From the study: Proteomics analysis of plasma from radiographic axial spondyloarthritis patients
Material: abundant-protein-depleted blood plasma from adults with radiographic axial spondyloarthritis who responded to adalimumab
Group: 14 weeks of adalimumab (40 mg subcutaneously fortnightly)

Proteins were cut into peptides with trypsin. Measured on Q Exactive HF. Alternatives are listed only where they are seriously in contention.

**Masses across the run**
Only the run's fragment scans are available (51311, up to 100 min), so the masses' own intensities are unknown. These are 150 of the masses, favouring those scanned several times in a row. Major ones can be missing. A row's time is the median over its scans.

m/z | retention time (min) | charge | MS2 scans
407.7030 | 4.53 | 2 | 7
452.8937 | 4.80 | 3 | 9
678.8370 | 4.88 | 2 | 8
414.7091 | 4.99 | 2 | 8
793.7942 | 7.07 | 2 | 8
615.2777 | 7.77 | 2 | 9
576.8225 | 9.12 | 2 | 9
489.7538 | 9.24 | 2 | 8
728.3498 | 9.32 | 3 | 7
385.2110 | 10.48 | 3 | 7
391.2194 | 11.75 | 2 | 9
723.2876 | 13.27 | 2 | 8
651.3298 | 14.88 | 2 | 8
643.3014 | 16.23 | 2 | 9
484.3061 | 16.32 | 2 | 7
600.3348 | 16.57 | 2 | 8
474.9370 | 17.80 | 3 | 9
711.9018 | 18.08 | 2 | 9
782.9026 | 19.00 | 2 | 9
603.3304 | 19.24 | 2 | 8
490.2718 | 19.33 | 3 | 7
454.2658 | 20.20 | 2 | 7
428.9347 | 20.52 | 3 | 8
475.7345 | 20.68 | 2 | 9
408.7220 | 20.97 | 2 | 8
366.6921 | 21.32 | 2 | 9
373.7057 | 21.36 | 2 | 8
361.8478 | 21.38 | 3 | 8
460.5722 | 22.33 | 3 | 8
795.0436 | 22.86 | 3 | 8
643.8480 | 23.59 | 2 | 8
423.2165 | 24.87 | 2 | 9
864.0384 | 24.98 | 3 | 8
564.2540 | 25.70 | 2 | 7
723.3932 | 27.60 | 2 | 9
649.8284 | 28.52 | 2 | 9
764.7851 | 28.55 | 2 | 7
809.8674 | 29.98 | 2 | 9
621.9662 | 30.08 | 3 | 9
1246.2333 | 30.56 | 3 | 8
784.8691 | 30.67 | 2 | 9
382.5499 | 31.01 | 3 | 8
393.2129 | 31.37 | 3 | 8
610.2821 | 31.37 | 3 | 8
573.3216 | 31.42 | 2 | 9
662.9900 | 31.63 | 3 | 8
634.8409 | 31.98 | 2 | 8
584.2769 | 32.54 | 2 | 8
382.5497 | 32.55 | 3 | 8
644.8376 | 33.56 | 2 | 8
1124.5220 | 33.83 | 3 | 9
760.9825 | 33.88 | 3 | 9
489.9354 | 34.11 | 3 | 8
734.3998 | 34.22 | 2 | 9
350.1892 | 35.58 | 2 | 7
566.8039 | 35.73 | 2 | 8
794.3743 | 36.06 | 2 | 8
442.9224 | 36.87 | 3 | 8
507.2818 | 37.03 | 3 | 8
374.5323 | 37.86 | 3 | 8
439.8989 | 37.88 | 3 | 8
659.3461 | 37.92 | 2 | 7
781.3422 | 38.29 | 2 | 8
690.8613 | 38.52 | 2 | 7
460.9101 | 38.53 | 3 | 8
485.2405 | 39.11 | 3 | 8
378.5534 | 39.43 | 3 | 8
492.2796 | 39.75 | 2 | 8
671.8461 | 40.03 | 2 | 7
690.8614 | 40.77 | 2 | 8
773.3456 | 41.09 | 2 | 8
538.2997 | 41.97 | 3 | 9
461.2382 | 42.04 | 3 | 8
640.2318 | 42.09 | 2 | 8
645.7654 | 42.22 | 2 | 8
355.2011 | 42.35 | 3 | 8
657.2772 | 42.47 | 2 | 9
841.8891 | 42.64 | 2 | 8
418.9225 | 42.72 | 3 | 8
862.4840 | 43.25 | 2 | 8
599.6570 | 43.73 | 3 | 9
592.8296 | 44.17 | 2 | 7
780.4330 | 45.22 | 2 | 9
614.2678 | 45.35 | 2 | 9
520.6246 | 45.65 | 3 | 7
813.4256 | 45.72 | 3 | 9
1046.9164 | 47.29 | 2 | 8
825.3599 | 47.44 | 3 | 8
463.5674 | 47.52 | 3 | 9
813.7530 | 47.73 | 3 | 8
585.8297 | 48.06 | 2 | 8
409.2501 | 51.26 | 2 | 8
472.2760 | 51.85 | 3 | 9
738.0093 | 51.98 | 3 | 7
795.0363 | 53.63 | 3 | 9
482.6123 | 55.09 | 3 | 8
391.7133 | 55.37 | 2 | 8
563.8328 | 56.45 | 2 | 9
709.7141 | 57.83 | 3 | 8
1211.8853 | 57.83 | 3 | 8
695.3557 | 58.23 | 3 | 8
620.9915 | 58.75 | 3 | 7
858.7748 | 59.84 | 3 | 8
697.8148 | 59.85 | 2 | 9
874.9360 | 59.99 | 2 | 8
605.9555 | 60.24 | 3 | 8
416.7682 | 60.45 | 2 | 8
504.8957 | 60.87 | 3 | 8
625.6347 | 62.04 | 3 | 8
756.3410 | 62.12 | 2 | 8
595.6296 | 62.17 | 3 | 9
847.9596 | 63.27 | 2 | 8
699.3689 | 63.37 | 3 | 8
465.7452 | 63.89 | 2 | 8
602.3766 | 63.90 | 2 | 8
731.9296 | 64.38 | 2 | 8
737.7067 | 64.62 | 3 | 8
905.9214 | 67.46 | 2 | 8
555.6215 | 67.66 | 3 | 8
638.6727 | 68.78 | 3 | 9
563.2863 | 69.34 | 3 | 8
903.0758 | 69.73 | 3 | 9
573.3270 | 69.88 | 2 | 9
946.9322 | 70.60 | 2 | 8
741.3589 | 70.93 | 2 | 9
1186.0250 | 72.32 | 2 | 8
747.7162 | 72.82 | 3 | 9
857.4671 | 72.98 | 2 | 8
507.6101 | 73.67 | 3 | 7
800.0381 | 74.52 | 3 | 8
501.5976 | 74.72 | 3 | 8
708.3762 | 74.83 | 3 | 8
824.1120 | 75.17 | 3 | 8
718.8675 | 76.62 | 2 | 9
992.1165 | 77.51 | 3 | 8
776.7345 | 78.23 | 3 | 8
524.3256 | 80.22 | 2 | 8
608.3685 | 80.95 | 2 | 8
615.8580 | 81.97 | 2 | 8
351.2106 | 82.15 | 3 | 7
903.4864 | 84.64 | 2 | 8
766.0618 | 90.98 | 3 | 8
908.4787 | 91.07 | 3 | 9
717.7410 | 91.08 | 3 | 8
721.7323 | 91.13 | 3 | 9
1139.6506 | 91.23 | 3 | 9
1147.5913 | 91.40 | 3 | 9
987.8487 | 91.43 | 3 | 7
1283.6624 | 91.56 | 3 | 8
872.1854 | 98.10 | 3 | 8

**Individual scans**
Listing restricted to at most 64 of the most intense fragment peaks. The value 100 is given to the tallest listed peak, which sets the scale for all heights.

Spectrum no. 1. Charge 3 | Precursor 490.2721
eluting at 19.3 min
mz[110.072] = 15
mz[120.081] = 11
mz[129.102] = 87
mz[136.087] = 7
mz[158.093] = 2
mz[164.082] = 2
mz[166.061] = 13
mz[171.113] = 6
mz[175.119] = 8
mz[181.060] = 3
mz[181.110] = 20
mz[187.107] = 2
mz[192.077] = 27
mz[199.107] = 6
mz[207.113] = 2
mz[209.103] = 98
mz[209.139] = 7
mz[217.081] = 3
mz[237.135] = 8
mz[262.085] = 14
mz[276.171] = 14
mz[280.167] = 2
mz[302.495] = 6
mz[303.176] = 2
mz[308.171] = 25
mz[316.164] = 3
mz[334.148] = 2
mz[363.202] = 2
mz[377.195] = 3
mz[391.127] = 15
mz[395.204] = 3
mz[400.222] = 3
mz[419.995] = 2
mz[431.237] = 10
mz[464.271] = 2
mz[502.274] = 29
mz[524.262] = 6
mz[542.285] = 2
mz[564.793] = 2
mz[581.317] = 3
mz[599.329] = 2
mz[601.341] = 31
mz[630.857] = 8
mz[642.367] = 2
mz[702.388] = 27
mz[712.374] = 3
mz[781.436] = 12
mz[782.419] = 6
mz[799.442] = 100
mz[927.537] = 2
What each peak is:
* 175.119 = y1 +R
* 303.176 = y2 +Q
* 431.237 = y3 +Q
* 502.274 = y4 +A
* 601.341 = y5 +V
* 702.388 = y6 +T
* 799.442 = y7 +P
* 400.222 = y7++
* 927.537 = y8 +K
* 464.271 = y8++
* 581.317 = y10++ +SF
* 630.857 = y11++ +V
* 209.103 = b2 +AH
* 308.171 = b3 +V
* 395.204 = b4 +S
* 158.093 = y1-NH3
* 781.436 = y7-H2O
* 782.419 = y7-NH3
* 377.195 = b4-H2O
* 524.262 = b5-H2O
* 181.110 = a2
* 171.113 = int(VA)
* 187.107 = int(VS)
* 199.107 = int(PT)
* 209.139 = int(HV-CO)
* 237.135 = int(HV)
* 276.171 = int(FK)
* 363.202 = int(SFK)
* 110.072 = H immonium
* 120.081 = F immonium
Match: AHVSFKPTVAQQR [99%]
Source protein: Inter-alpha-trypsin inhibitor heavy chain H2 (ITIH2, P19823)

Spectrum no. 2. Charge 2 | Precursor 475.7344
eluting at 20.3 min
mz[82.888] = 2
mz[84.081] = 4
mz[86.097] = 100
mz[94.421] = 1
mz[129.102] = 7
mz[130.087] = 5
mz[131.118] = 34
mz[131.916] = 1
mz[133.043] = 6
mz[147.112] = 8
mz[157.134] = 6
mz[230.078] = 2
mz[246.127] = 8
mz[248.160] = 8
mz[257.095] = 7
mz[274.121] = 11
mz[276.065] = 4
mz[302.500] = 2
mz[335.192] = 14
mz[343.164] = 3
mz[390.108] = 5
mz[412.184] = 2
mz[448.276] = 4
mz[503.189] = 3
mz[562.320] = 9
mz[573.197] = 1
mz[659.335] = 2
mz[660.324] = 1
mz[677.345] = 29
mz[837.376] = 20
What each peak is:
* 147.112 = y1 +K
* 248.160 = y2 +T
* 335.192 = y3 +S
* 448.276 = y4 +L
* 562.320 = y5 +N
* 677.345 = y6 +D
* 837.376 = y7 +C(+57.02)
* 274.121 = b2 +LC(+57.02)
* 503.189 = b4 +DN
* 129.102 = y1-H2O
* 130.087 = y1-NH3
* 659.335 = y6-H2O
* 660.324 = y6-NH3
* 246.127 = a2
* 230.078 = int(DN)
* 276.065 = int(C(+57.02)D)
* 390.108 = int(C(+57.02)DN)
* 84.081 = K-NH3 immonium
* 86.097 = L/I immonium
* 133.043 = C(cam) immonium
Match: LC(+57.02)DNLSTK [99%]
Source protein: Vitamin D-binding protein (GC, P02774)

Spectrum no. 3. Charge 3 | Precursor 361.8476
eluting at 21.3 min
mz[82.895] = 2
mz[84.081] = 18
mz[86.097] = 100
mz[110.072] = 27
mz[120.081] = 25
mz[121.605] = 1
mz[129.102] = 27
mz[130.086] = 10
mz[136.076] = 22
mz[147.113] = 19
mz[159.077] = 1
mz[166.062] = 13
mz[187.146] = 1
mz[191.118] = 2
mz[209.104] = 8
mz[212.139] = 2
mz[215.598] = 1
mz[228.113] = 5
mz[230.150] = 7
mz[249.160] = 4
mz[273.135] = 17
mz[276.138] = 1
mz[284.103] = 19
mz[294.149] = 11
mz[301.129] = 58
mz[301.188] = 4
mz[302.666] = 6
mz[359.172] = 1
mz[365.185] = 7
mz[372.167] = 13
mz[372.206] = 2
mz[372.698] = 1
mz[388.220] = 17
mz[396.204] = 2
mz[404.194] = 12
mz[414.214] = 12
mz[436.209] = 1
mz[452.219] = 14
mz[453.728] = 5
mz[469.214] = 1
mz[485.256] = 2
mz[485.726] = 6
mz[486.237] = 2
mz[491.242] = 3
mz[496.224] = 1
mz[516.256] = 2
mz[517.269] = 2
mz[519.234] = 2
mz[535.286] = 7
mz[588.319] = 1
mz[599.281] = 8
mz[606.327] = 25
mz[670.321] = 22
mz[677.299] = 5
What each peak is:
* 147.113 = y1 +K
* 294.149 = y2 +M(+15.99)
* 365.185 = y3 +A
* 452.219 = y4 +S
* 599.281 = y5 +F
* 670.321 = y6 +A
* 404.194 = y7++ +H
* 485.726 = y8++ +Y
* 414.214 = b3 +LYH
* 485.256 = b4 +A
* 469.214 = b8++
* 129.102 = y1-H2O
* 130.086 = y1-NH3
* 230.150 = y2-CH4SO
* 276.138 = y2-H2O
* 301.188 = y3-CH4SO
* 388.220 = y4-CH4SO
* 535.286 = y5-CH4SO
* 606.327 = y6-CH4SO
* 453.728 = y8-CH4SO++
* 396.204 = b3-H2O
* 249.160 = a2
* 159.077 = int(SA)
* 209.104 = int(HA)
* 273.135 = int(YH-CO)
* 301.129 = int(YH)
* 372.167 = int(YHA)
* 519.234 = int(YHAF)
* 84.081 = K-NH3 immonium
* 86.097 = L/I immonium
* 110.072 = H immonium
* 120.081 = F immonium
* 136.076 = Y immonium
Match: LYHAFSAM(+15.99)K [99%]
Source protein: Plasma protease C1 inhibitor (SERPING1, P05155)

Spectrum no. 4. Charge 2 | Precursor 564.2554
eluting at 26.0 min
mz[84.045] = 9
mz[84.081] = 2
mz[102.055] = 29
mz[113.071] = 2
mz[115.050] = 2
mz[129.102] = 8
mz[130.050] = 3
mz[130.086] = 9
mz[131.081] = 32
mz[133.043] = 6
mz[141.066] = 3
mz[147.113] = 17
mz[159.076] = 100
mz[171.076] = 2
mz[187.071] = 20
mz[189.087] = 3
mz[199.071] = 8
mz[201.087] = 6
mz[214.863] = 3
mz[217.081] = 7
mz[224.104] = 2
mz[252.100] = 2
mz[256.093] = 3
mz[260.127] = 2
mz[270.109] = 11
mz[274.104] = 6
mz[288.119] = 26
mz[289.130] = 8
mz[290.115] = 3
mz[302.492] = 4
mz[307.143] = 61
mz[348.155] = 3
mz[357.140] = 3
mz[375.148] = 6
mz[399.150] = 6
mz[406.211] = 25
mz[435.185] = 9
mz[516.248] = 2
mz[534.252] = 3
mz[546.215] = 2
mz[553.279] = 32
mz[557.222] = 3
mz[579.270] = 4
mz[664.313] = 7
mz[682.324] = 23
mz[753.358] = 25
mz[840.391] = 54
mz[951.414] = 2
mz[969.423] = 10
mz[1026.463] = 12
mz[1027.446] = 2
What each peak is:
* 147.113 = y1 +K
* 307.143 = y2 +C(+57.02)
* 406.211 = y3 +V
* 553.279 = y4 +F
* 682.324 = y5 +E
* 753.358 = y6 +A
* 840.391 = y7 +S
* 1026.463 = y9 +GE
* 159.076 = b2 +TG
* 288.119 = b3 +E
* 375.148 = b4 +S
* 129.102 = y1-H2O
* 130.086 = y1-NH3
* 290.115 = y2-NH3
* 664.313 = y5-H2O
* 951.414 = y8-H2O
* 141.066 = b2-H2O
* 270.109 = b3-H2O
* 357.140 = b4-H2O
* 557.222 = b6-H2O
* 131.081 = a2
* 260.127 = a3
* 187.071 = int(GE)
* 189.087 = int(ES-CO)
* 199.071 = int(ES-H2O)
* 201.087 = int(AE)
* 217.081 = int(ES)
* 256.093 = int(GES-H2O)
* 274.104 = int(GES)
* 348.155 = int(AEF)
* 435.185 = int(SAEF)
* 84.045 = E-H2O immonium
* 84.081 = K-NH3 immonium
* 102.055 = E immonium
* 133.043 = C(cam) immonium
Match: TGESAEFVC(+57.02)K [99%]
Source protein: Complement factor H-related protein 1 (CFHR1, Q03591)

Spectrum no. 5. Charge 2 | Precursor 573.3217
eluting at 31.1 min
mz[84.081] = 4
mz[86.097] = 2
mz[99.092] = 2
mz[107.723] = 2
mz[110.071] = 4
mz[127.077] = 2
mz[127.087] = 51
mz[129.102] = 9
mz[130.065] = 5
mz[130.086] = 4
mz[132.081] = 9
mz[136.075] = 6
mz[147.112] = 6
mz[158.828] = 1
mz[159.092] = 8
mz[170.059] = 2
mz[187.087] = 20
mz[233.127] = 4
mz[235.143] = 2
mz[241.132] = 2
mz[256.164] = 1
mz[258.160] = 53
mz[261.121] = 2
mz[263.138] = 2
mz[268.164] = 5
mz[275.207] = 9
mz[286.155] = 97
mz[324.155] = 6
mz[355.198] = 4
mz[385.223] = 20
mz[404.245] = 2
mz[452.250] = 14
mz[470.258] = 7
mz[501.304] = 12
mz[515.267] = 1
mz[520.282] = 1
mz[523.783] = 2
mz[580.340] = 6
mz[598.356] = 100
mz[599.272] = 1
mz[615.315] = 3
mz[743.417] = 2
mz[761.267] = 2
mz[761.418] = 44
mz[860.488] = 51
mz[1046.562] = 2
What each peak is:
* 147.112 = y1 +K
* 275.207 = y2 +K
* 404.245 = y3 +E
* 501.304 = y4 +P
* 598.356 = y5 +P
* 761.418 = y6 +Y
* 860.488 = y7 +V
* 1046.562 = y8 +W
* 523.783 = y8++
* 286.155 = b2 +VW
* 385.223 = b3 +V
* 129.102 = y1-H2O
* 130.086 = y1-NH3
* 580.340 = y5-H2O
* 743.417 = y6-H2O
* 515.267 = y8-NH3++
* 258.160 = a2
* 233.127 = int(YP-CO)
* 235.143 = int(VY-CO)
* 261.121 = int(YP)
* 263.138 = int(VY)
* 324.155 = int(PPE)
* 355.198 = int(PEK)
* 452.250 = int(PPEK)
* 84.081 = K-NH3 immonium
* 136.075 = Y immonium
* 159.092 = W immonium
Match: VWVYPPEKK [99%]
Source protein: Hemopexin (HPX, P02790)

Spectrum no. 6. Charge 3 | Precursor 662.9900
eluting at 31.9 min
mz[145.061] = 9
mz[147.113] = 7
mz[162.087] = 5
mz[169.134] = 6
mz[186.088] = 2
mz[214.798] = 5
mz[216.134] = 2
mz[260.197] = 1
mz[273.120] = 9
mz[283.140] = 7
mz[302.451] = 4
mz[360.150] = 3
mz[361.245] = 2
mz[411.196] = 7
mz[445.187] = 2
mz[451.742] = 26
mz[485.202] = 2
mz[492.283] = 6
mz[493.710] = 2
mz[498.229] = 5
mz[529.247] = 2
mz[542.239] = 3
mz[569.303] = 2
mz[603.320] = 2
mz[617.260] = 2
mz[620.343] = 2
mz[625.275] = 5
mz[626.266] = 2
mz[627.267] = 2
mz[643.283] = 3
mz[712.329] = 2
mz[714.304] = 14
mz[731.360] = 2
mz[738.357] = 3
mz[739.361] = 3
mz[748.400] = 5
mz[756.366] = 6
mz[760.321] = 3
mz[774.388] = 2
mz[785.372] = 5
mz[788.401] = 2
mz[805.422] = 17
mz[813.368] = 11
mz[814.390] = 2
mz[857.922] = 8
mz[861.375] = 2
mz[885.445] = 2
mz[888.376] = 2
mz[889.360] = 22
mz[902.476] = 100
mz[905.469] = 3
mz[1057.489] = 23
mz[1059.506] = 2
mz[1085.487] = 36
What each peak is:
* 147.113 = y1 +K
* 260.197 = y2 +L
* 361.245 = y3 +T
* 492.283 = y4 +M
* 620.343 = y5 +Q
* 748.400 = y6 +Q
* 805.422 = y7 +G
* 902.476 = y8 +P
* 451.742 = y8++
* 857.922 = y15++
* 145.061 = b2 +SG
* 273.120 = b3 +Q
* 360.150 = b4 +S
* 760.321 = b7 +EDR
* 889.360 = b8 +Q(+0.98)
* 445.187 = b8++
* 493.710 = b9++ +P
* 1085.487 = b10 +V
* 603.320 = y5-NH3
* 788.401 = y7-NH3
* 885.445 = y8-NH3
* 485.202 = b9-NH3++
* 861.375 = a8
* 1057.489 = a10
* 186.088 = int(GQ)
* 283.140 = int(PGQ)
* 411.196 = int(PGQQ)
* 498.229 = int(DRQ(+0.98)P)
* 542.239 = int(PGQQM)
* 643.283 = int(PGQQMT)
Match: SGQSEDRQ(+0.98)PVPGQQMTLK [98%]
Source protein: Complement C3 (C3, P01024)

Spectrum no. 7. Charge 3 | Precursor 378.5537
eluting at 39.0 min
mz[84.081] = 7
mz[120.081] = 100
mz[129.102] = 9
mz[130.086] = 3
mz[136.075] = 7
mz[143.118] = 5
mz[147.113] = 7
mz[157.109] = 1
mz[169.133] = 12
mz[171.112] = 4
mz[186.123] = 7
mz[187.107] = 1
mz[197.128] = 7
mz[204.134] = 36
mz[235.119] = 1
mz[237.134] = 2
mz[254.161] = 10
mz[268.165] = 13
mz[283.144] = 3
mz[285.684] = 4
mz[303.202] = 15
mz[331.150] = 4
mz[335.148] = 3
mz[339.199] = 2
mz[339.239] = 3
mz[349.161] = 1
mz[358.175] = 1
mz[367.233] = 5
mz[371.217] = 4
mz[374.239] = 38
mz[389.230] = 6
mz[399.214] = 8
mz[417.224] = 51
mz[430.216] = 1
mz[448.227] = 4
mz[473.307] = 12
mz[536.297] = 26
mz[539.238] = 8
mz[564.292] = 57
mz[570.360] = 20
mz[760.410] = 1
What each peak is:
* 147.113 = y1 +K
* 204.134 = y2 +G
* 303.202 = y3 +V
* 374.239 = y4 +A
* 473.307 = y5 +V
* 570.360 = y6 +P
* 285.684 = y6++
* 254.161 = b2 +RP
* 417.224 = b3 +Y
* 564.292 = b4 +F
* 760.410 = b6 +PV
* 129.102 = y1-H2O
* 130.086 = y1-NH3
* 186.123 = y2-H2O
* 187.107 = y2-NH3
* 237.134 = b2-NH3
* 399.214 = b3-H2O
* 389.230 = a3
* 536.297 = a4
* 143.118 = int(VA-CO)
* 169.133 = int(PV-CO)
* 171.112 = int(VA)
* 197.128 = int(PV)
* 268.165 = int(PVA)
* 367.233 = int(PVAV)
* 84.081 = K-NH3 immonium
* 120.081 = F immonium
* 136.075 = Y immonium
Match: RPYFPVAVGK [99%]
Source protein: Complement factor H (CFH, P08603) (or a close relative)

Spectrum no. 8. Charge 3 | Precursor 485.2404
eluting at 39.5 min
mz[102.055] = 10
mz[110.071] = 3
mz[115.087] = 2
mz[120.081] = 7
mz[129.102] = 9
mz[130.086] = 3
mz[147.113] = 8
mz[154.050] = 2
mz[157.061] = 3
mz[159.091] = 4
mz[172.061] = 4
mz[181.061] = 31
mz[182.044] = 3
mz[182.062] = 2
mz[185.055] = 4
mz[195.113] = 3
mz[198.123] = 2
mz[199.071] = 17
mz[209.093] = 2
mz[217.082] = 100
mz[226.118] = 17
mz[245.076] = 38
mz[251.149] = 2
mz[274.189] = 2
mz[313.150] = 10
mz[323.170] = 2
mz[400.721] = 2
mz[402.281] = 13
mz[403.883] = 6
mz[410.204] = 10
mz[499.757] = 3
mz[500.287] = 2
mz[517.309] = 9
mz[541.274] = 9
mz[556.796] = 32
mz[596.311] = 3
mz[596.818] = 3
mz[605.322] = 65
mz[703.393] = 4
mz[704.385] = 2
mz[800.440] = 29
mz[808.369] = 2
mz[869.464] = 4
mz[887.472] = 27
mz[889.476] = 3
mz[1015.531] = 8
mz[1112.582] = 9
What each peak is:
* 147.113 = y1 +K
* 402.281 = y3 +RV
* 517.309 = y4 +D
* 703.393 = y5 +W
* 800.440 = y6 +P
* 400.721 = y6++
* 887.472 = y7 +S
* 1015.531 = y8 +Q
* 1112.582 = y9 +P
* 556.796 = y9++
* 605.322 = y10++ +P
* 403.883 = y10+++
* 245.076 = b2 +DE
* 129.102 = y1-H2O
* 130.086 = y1-NH3
* 500.287 = y4-NH3
* 869.464 = y7-H2O
* 499.757 = y8-NH3++
* 596.311 = y10-H2O++
* 217.082 = a2
* 195.113 = int(PP)
* 198.123 = int(PQ-CO)
* 226.118 = int(PQ)
* 313.150 = int(PQS)
* 323.170 = int(PPQ)
* 410.204 = int(PPQS)
* 102.055 = E immonium
* 159.091 = W immonium
Match: DEPPQSPWDRVK [99%]
Source protein: Apolipoprotein A-I (APOA1, P02647)

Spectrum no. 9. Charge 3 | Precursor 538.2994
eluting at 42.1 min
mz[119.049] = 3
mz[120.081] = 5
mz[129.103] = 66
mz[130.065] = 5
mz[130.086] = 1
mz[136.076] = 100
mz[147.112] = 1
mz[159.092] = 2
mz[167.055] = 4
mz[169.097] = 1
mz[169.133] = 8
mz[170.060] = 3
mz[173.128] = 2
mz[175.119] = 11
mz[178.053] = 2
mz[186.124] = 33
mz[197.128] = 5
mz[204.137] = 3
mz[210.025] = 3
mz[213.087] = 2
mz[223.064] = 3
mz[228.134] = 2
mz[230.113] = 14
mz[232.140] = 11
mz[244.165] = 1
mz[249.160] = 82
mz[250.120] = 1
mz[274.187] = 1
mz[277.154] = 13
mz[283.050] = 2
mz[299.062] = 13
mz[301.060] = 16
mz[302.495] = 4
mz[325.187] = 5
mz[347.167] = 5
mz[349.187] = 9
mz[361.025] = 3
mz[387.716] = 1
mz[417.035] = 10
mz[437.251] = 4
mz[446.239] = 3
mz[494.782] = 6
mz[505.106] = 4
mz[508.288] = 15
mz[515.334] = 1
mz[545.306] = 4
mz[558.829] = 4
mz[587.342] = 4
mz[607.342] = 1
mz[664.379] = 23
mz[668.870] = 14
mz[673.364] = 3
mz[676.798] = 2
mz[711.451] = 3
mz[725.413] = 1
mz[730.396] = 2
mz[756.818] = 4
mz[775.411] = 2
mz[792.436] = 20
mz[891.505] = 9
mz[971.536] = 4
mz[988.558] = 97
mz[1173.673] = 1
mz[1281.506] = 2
What each peak is:
* 175.119 = y1 +R
* 274.187 = y2 +V
* 437.251 = y3 +Y
* 508.288 = y4 +A
* 664.379 = y6 +GV
* 792.436 = y7 +Q
* 891.505 = y8 +V
* 988.558 = y9 +P
* 494.782 = y9++
* 558.829 = y10++ +K
* 1173.673 = y11 +G
* 587.342 = y11++
* 668.870 = y12++ +Y
* 725.413 = y13++ +I
* 277.154 = b2 +YI
* 775.411 = y7-NH3
* 971.536 = y9-NH3
* 249.160 = a2
* 169.133 = int(PV-CO)
* 186.124 = int(GK)
* 197.128 = int(PV)
* 228.134 = int(VQ)
* 325.187 = int(PVQ)
* 349.187 = int(YGK)
* 446.239 = int(YGKP)
* 136.076 = Y immonium
Match: YIYGKPVQGVAYVR [99%]
Source protein: Complement C4-A (C4A, P0C0L4) (or a close relative)

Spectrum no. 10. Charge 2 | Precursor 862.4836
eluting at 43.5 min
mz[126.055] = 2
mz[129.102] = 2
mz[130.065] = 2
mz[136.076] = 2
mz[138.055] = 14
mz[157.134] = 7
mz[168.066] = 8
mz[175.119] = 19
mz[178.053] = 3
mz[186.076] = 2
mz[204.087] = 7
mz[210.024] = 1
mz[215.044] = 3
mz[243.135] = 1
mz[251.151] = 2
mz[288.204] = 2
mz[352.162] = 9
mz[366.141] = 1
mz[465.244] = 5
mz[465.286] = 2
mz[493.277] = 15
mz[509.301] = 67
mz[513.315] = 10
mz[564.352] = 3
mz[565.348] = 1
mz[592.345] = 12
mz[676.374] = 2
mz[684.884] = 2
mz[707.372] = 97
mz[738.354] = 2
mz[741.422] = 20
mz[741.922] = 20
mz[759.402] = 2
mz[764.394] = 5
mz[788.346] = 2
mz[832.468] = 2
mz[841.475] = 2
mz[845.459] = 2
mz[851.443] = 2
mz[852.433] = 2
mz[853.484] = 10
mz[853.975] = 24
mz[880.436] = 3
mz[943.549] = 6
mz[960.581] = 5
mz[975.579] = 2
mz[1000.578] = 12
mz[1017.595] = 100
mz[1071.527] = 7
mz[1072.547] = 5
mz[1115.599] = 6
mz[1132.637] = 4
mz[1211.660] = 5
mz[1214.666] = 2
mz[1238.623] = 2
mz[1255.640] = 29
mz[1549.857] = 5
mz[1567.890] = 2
What each peak is:
* 175.119 = y1 +R
* 288.204 = y2 +L
* 513.315 = y4 +PQ
* 960.581 = y8
* 1017.595 = y9 +G
* 509.301 = y9++
* 1132.637 = y10 +D
* 684.884 = y12++ +HV
* 741.422 = y13++ +L
* 243.135 = b2 +LE
* 493.277 = b4 +LH
* 592.345 = b5 +V
* 707.372 = b6 +D
* 764.394 = b7 +G
* 1211.660 = b11
* 1549.857 = b14 +PQL
* 943.549 = y8-NH3
* 1000.578 = y9-NH3
* 1115.599 = y10-NH3
* 1214.666 = y11-NH3
* 676.374 = y12-NH3++
* 465.286 = a4
* 564.352 = a5
* 853.484 = parent-H2O++
* 853.975 = parent-NH3++
* 251.151 = int(LH)
* 352.162 = int(HVD)
* 465.244 = int(LHVD)
* 741.922 = y13++ isotope
Match: LELHVDGPPPRPQLR [99%]
Source protein: Alpha-1B-glycoprotein (A1BG, P04217)

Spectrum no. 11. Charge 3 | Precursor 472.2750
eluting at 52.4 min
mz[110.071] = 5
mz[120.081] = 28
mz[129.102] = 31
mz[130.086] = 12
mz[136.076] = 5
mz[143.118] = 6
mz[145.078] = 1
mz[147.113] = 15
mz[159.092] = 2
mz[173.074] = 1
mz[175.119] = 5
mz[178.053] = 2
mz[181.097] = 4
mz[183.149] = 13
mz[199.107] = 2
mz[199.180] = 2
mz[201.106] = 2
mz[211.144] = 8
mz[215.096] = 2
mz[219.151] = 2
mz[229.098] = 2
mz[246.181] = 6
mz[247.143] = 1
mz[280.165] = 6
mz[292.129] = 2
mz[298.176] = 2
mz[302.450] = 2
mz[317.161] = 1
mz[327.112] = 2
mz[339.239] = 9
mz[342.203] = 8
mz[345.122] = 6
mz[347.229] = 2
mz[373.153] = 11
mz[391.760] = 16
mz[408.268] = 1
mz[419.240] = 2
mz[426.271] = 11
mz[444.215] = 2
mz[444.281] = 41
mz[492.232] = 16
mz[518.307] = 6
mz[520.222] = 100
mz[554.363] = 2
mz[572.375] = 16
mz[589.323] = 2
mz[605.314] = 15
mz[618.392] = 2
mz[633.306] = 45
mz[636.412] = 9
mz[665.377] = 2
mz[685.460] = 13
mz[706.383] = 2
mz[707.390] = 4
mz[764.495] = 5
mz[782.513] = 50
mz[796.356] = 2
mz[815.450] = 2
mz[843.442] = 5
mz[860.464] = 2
What each peak is:
* 147.113 = y1 +K
* 246.181 = y2 +V
* 347.229 = y3 +T
* 444.281 = y4 +P
* 572.375 = y5 +K
* 685.460 = y6 +L
* 782.513 = y7 +P
* 391.760 = y7++
* 373.153 = b4
* 520.222 = b5 +F
* 633.306 = b6 +I
* 843.442 = b8 +PL
* 129.102 = y1-H2O
* 130.086 = y1-NH3
* 426.271 = y4-H2O
* 554.363 = y5-H2O
* 764.495 = y7-H2O
* 229.098 = b2-H2O
* 605.314 = a6
* 815.450 = a8
* 181.097 = int(PT-H2O)
* 183.149 = int(IP-CO)
* 199.107 = int(PT)
* 211.144 = int(IP)
* 280.165 = int(PTV-H2O)
* 298.176 = int(PTV)
* 339.239 = int(PLK)
* 636.412 = int(PLKPTV)
* 120.081 = F immonium
Match: M(+15.99)VS(-18.01)GFIPLKPTVK [80%]
Source protein: Alpha-2-macroglobulin (A2M, P01023) (or a close relative), if the peptide is right

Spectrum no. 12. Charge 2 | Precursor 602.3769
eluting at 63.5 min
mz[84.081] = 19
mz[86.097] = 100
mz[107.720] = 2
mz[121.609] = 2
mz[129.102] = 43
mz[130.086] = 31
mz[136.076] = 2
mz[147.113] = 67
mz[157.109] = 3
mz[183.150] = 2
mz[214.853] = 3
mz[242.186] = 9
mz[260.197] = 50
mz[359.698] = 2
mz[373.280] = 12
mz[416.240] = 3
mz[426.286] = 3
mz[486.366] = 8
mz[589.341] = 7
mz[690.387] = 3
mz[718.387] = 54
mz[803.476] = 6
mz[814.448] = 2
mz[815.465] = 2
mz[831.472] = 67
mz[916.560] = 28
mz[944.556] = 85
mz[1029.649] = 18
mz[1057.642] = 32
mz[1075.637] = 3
What each peak is:
* 147.113 = y1 +K
* 260.197 = y2 +L
* 373.280 = y3 +L
* 486.366 = y4 +L
* 426.286 = b4
* 589.341 = b5 +Y
* 718.387 = b6 +E
* 359.698 = b6++
* 831.472 = b7 +L
* 416.240 = b7++
* 944.556 = b8 +L
* 1057.642 = b9 +L
* 129.102 = y1-H2O
* 130.086 = y1-NH3
* 242.186 = y2-H2O
* 814.448 = b7-NH3
* 803.476 = a7
* 916.560 = a8
* 1029.649 = a9
* 84.081 = K-NH3 immonium
* 86.097 = L/I immonium
* 136.076 = Y immonium
Match: RLGVYELLLK [99%]
Source protein: Inter-alpha-trypsin inhibitor heavy chain H4 (ITIH4, Q14624)

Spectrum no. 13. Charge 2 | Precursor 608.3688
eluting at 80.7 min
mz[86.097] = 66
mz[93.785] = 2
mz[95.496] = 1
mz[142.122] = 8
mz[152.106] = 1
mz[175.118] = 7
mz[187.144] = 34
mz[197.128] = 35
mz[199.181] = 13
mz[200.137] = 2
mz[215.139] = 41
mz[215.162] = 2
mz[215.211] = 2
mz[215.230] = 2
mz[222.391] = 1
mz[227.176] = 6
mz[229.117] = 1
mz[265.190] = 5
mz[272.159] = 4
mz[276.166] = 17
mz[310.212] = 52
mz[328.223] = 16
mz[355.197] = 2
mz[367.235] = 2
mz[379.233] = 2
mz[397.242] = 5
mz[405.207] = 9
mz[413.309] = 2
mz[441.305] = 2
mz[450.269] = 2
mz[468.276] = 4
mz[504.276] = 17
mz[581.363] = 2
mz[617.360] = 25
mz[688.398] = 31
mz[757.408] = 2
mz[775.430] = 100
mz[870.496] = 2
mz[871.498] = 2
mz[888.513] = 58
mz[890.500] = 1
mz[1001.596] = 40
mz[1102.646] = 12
What each peak is:
* 175.118 = y1 +R
* 276.166 = y2 +T
* 405.207 = y3 +E
* 504.276 = y4 +V
* 617.360 = y5 +L
* 688.398 = y6 +A
* 775.430 = y7 +S
* 888.513 = y8 +L
* 1001.596 = y9 +L
* 1102.646 = y10 +T
* 215.139 = b2 +IT
* 328.223 = b3 +L
* 441.305 = b4 +L
* 870.496 = y8-H2O
* 197.128 = b2-H2O
* 310.212 = b3-H2O
* 581.363 = b6-H2O
* 187.144 = a2
* 413.309 = a4
* 199.181 = int(LL-CO)
* 227.176 = int(LL)
* 229.117 = int(VE)
* 272.159 = int(LSA)
* 86.097 = L/I immonium
* 871.498 = y8-H2O isotope
Match: ITLLSALVETR [99%]
Source protein: Alpha-1-antichymotrypsin (SERPINA3, P01011)

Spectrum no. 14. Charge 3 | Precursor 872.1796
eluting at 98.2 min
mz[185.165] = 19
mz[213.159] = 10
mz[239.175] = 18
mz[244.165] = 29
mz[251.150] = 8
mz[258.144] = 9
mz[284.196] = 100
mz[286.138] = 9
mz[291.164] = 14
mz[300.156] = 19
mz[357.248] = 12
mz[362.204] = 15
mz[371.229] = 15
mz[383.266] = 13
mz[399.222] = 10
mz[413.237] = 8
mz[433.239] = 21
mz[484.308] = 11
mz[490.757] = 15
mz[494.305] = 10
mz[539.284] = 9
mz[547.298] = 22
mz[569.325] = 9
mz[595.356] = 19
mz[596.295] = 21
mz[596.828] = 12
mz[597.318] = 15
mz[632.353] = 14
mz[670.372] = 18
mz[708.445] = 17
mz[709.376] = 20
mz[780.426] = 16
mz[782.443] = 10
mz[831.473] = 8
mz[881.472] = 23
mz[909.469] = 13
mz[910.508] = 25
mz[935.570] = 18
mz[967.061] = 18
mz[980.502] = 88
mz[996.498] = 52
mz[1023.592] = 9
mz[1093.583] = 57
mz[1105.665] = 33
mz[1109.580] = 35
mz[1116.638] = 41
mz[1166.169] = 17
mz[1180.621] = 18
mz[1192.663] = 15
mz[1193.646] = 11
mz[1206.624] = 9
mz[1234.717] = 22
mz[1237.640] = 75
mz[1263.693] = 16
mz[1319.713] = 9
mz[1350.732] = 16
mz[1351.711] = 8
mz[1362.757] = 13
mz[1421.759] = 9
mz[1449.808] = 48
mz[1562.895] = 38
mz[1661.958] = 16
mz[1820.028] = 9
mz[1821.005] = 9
What each peak is:
* 244.165 = y2 +PK
* 357.248 = y3 +L
* 494.305 = y4 +H
* 595.356 = y5 +T
* 708.445 = y6 +L
* 935.570 = y8 +NI
* 1105.665 = y10 +GI
* 1234.717 = y11 +E
* 1362.757 = y12 +Q
* 1449.808 = y13 +S
* 1562.895 = y14 +L
* 1661.958 = y15 +V
* 831.473 = y15++
* 1820.028 = y17 +SA
* 910.508 = y17++
* 967.061 = y18++ +L
* 1023.592 = y19++ +I
* 1116.638 = y21++ +GE
* 1166.169 = y22++ +V
* 284.196 = b3 +GLL
* 383.266 = b4 +V
* 569.325 = b6 +GE
* 258.144 = int(SAV)
* 286.138 = int(VGE)
* 300.156 = int(GEI)
* 371.229 = int(LSAV)
* 399.222 = int(LVGE)
* 413.237 = int(GEIL)
Match: GLLVGEILSAVLSQEGINILTHLPK [99%]
Source protein: Complement C5 (C5, P01031)
Looks chimeric with: LHLETDSLALVALGALDTALYAAGSK, charge 3, m/z 871.81; its peaks: b2 251.150, y3 291.164, y4 362.204, y5 433.239, y8 780.426, y9 881.472, b8 909.469, b9 980.502, y10 996.498, b10 1093.583, y11 1109.580, y12 1180.621, b11 1192.663, y13 1237.640, b12 1263.693, y14 1350.732, y15 1421.759

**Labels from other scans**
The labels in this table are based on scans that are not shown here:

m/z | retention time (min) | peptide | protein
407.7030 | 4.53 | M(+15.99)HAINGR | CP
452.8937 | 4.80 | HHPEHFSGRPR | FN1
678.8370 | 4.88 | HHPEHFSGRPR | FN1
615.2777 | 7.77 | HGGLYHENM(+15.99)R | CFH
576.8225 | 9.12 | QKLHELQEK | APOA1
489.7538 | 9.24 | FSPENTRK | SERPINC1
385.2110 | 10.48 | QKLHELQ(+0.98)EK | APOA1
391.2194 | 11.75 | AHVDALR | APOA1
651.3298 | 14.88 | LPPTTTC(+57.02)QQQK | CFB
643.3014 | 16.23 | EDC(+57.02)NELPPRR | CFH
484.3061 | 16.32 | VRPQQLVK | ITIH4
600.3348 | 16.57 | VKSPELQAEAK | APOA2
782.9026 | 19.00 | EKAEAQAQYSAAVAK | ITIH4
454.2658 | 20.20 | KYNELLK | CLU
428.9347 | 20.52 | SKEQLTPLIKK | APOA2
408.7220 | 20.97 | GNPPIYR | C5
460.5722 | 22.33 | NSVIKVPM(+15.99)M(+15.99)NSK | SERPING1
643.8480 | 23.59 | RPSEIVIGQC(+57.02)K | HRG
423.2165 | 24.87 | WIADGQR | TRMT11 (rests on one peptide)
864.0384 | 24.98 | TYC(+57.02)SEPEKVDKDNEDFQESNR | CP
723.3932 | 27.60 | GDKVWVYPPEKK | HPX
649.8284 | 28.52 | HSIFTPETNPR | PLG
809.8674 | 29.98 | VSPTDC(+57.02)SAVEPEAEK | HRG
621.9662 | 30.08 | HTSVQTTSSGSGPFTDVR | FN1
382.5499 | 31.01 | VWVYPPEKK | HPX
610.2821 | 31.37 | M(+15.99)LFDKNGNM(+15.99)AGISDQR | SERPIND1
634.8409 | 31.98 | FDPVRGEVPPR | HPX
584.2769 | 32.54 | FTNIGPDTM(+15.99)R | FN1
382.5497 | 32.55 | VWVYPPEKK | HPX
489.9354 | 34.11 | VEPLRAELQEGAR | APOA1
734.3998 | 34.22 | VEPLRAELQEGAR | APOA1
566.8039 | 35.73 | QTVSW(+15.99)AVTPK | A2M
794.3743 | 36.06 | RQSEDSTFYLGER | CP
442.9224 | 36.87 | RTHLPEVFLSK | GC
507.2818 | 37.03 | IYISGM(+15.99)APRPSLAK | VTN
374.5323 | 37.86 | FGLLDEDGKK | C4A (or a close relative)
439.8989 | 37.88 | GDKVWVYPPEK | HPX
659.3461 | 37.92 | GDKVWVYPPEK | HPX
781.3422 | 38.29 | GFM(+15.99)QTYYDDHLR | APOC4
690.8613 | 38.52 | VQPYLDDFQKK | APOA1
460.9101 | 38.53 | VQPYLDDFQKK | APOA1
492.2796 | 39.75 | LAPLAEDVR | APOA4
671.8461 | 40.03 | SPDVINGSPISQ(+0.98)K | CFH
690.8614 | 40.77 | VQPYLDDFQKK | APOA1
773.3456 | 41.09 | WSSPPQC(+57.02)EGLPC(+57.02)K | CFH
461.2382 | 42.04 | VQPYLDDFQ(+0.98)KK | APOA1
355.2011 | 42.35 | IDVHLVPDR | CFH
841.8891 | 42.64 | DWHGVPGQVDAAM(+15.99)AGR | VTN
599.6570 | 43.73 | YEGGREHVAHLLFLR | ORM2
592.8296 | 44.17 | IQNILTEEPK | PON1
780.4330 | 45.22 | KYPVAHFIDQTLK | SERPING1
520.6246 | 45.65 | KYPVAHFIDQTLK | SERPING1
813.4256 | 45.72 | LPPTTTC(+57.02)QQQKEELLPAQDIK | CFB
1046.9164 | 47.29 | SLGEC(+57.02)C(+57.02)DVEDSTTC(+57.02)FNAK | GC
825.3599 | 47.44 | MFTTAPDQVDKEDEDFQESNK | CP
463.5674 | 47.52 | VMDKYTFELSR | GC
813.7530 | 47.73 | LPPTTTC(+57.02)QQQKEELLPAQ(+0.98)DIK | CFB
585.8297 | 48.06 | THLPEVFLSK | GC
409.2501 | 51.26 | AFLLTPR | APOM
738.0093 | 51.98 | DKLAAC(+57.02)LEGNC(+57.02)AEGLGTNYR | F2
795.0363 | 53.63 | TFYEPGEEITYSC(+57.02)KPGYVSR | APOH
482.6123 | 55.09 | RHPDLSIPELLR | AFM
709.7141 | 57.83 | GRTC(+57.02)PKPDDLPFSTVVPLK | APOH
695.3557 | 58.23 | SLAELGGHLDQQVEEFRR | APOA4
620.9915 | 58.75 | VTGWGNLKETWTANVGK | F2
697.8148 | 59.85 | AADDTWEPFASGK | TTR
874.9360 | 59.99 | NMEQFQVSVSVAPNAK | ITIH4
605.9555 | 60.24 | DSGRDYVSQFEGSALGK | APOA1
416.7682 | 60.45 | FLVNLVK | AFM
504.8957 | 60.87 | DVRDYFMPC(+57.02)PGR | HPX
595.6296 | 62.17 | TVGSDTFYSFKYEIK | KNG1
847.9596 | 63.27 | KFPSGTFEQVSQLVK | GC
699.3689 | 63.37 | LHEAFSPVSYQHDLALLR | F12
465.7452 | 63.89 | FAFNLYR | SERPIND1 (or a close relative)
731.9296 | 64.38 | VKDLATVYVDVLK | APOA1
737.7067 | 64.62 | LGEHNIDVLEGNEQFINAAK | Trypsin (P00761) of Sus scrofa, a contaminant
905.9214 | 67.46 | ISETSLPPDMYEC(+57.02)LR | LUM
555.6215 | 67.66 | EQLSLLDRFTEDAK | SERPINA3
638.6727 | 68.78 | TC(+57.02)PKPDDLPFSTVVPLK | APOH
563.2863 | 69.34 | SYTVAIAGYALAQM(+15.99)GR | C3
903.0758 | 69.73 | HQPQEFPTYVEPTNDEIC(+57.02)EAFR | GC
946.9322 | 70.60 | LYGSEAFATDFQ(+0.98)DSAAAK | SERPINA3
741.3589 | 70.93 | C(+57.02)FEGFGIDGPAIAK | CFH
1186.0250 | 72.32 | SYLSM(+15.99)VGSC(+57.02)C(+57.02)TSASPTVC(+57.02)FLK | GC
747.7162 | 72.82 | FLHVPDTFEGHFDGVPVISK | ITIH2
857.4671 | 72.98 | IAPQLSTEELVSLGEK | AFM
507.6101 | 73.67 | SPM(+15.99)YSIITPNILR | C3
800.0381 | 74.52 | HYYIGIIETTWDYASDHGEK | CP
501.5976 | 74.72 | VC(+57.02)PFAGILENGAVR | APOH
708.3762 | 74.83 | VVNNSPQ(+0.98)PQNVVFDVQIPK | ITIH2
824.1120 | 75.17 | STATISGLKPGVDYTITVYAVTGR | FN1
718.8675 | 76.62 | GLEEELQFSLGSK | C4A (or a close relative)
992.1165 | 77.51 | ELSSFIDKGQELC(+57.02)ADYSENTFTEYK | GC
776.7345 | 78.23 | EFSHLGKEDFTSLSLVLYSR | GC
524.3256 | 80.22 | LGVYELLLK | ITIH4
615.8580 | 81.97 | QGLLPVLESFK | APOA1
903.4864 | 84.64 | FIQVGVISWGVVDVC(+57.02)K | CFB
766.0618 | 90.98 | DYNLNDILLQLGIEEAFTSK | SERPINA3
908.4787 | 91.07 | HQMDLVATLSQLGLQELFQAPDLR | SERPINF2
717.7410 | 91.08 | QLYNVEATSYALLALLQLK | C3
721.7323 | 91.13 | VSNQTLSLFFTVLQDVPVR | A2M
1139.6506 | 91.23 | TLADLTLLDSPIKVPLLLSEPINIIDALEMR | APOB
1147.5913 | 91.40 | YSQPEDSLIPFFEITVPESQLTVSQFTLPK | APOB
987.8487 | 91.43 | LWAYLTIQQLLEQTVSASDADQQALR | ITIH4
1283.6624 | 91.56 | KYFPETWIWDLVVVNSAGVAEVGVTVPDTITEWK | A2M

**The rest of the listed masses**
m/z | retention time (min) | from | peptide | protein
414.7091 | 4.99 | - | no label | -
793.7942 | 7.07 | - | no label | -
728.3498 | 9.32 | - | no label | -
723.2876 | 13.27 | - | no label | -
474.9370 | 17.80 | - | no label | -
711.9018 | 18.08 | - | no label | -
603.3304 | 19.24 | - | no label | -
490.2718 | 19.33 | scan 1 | AHVSFKPTVAQQR | ITIH2
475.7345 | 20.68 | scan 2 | LC(+57.02)DNLSTK | GC
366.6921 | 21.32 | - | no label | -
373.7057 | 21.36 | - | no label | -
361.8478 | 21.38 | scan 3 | LYHAFSAM(+15.99)K | SERPING1
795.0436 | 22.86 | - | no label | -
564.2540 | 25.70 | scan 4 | TGESAEFVC(+57.02)K | CFHR1
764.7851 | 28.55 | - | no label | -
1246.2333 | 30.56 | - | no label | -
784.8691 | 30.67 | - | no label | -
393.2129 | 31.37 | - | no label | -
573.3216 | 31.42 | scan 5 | VWVYPPEKK | HPX
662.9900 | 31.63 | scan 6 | SGQSEDRQ(+0.98)PVPGQQMTLK | C3
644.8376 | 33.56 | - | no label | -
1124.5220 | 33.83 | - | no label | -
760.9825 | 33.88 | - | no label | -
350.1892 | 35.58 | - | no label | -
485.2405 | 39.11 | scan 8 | DEPPQSPWDRVK | APOA1
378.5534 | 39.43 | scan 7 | RPYFPVAVGK | CFH (or a close relative)
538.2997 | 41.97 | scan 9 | YIYGKPVQGVAYVR | C4A (or a close relative)
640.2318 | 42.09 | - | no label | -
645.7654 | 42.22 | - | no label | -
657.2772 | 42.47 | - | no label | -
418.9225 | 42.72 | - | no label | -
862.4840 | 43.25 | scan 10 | LELHVDGPPPRPQLR | A1BG
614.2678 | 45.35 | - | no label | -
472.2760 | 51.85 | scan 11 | M(+15.99)VS(-18.01)GFIPLKPTVK (uncertain) | A2M (or a close relative), if the peptide is right
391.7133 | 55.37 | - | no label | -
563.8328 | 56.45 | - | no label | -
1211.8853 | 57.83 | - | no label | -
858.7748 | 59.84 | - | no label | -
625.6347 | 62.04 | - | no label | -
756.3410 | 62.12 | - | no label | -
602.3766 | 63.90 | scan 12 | RLGVYELLLK | ITIH4
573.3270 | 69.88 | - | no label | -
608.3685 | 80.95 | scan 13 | ITLLSALVETR | SERPINA3
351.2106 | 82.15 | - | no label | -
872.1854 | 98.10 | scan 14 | GLLVGEILSAVLSQEGINILTHLPK | C5

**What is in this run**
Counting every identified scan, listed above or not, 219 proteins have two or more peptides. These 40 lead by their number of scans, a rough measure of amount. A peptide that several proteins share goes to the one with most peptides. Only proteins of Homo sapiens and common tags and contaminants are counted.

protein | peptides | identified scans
Apolipoprotein B-100 (APOB, P04114) | 356 | 1174
Complement C3 (C3, P01024) | 239 | 1085
Complement factor H (CFH, P08603) | 105 | 870
Hemopexin (HPX, P02790) | 69 | 832
Alpha-2-macroglobulin (A2M, P01023) | 186 | 826
Apolipoprotein A-I (APOA1, P02647) | 69 | 795
Vitamin D-binding protein (GC, P02774) | 74 | 668
Complement C4-A (C4A, P0C0L4) | 117 | 639
Ceruloplasmin (CP, P00450) | 96 | 540
Plasminogen (PLG, P00747) | 85 | 439
Inter-alpha-trypsin inhibitor heavy chain H2 (ITIH2, P19823) | 60 | 429
Inter-alpha-trypsin inhibitor heavy chain H4 (ITIH4, Q14624) | 63 | 428
Fibronectin (FN1, P02751) | 106 | 397
Plasma protease C1 inhibitor (SERPING1, P05155) | 35 | 384
Antithrombin-III (SERPINC1, P01008) | 46 | 369
Inter-alpha-trypsin inhibitor heavy chain H1 (ITIH1, P19827) | 54 | 352
Complement factor B (CFB, P00751) | 62 | 333
Alpha-1-antichymotrypsin (SERPINA3, P01011) | 37 | 308
Beta-2-glycoprotein 1 (APOH, P02749) | 45 | 304
Complement C5 (C5, P01031) | 80 | 250
Kininogen-1 (KNG1, P01042) | 45 | 246
Afamin (AFM, P43652) | 52 | 236
Prothrombin (F2, P00734) | 42 | 218
Transthyretin (TTR, P02766) | 23 | 204
Vitronectin (VTN, P04004) | 31 | 193
Keratin, type II cytoskeletal 1 (KRT1, P04264), a common contaminant | 43 | 165
Apolipoprotein A-IV (APOA4, P06727) | 48 | 163
Gelsolin (GSN, P06396) | 43 | 160
Histidine-rich glycoprotein (HRG, P04196) | 31 | 154
Alpha-1-acid glycoprotein 1 (ORM1, P02763) | 19 | 152
Alpha-1B-glycoprotein (A1BG, P04217) | 29 | 145
Plasma kallikrein (KLKB1, P03952) | 40 | 141
Clusterin (CLU, P10909) | 26 | 127
Complement C1r subcomponent (C1R, P00736) | 39 | 123
Complement C1s subcomponent (C1S, P09871) | 36 | 119
Retinol-binding protein 4 (RBP4, P02753) | 19 | 119
Complement component C8 beta chain (C8B, P07358) | 33 | 118
Apolipoprotein E (APOE, P02649) | 26 | 118
Keratin, type I cytoskeletal 9 (KRT9, P35527), a common contaminant | 32 | 111
Complement component C6 (C6, P13671) | 39 | 109

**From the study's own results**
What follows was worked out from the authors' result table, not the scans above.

Blood plasma proteins in radiographic axial spondyloarthritis responders after 14 weeks of adalimumab compared with baseline

Adults with radiographic axial spondyloarthritis who had never received a biologic began adalimumab, given subcutaneously every two weeks. Adalimumab is a human antibody that neutralizes TNF and dampens systemic inflammation. This comparison sets plasma taken at week 14 against plasma taken before the first dose, in patients judged to be responders. Six abundant proteins were removed from the plasma by immunoaffinity depletion before analysis.

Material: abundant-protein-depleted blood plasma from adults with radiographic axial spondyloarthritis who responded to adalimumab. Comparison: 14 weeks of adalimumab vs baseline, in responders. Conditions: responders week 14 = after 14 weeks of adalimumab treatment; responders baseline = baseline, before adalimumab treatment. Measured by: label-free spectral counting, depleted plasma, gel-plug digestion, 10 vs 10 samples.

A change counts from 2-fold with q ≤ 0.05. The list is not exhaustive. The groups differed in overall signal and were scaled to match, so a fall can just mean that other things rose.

Of 322 proteins tested, none was higher and 2 lower in “responders week 14” than in “responders baseline”.

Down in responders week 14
Gene	Accession	Fold change	Replicates agreeing
HP	P00738	3.8x	10/10
LPA	P08519	2.7x	9/10

Haptoglobin is an acute-phase protein whose production in the liver is driven by inflammatory cytokines, so a fall under TNF blockade fits reduced systemic inflammation. Haptoglobin is also one of the proteins removed by the depletion column, so the measured amount is only the remainder that escaped the column. Blood levels of apolipoprotein(a) are largely fixed by genotype and differ greatly between people, and the two time points do not include exactly the same patients, so its change should be read cautiously.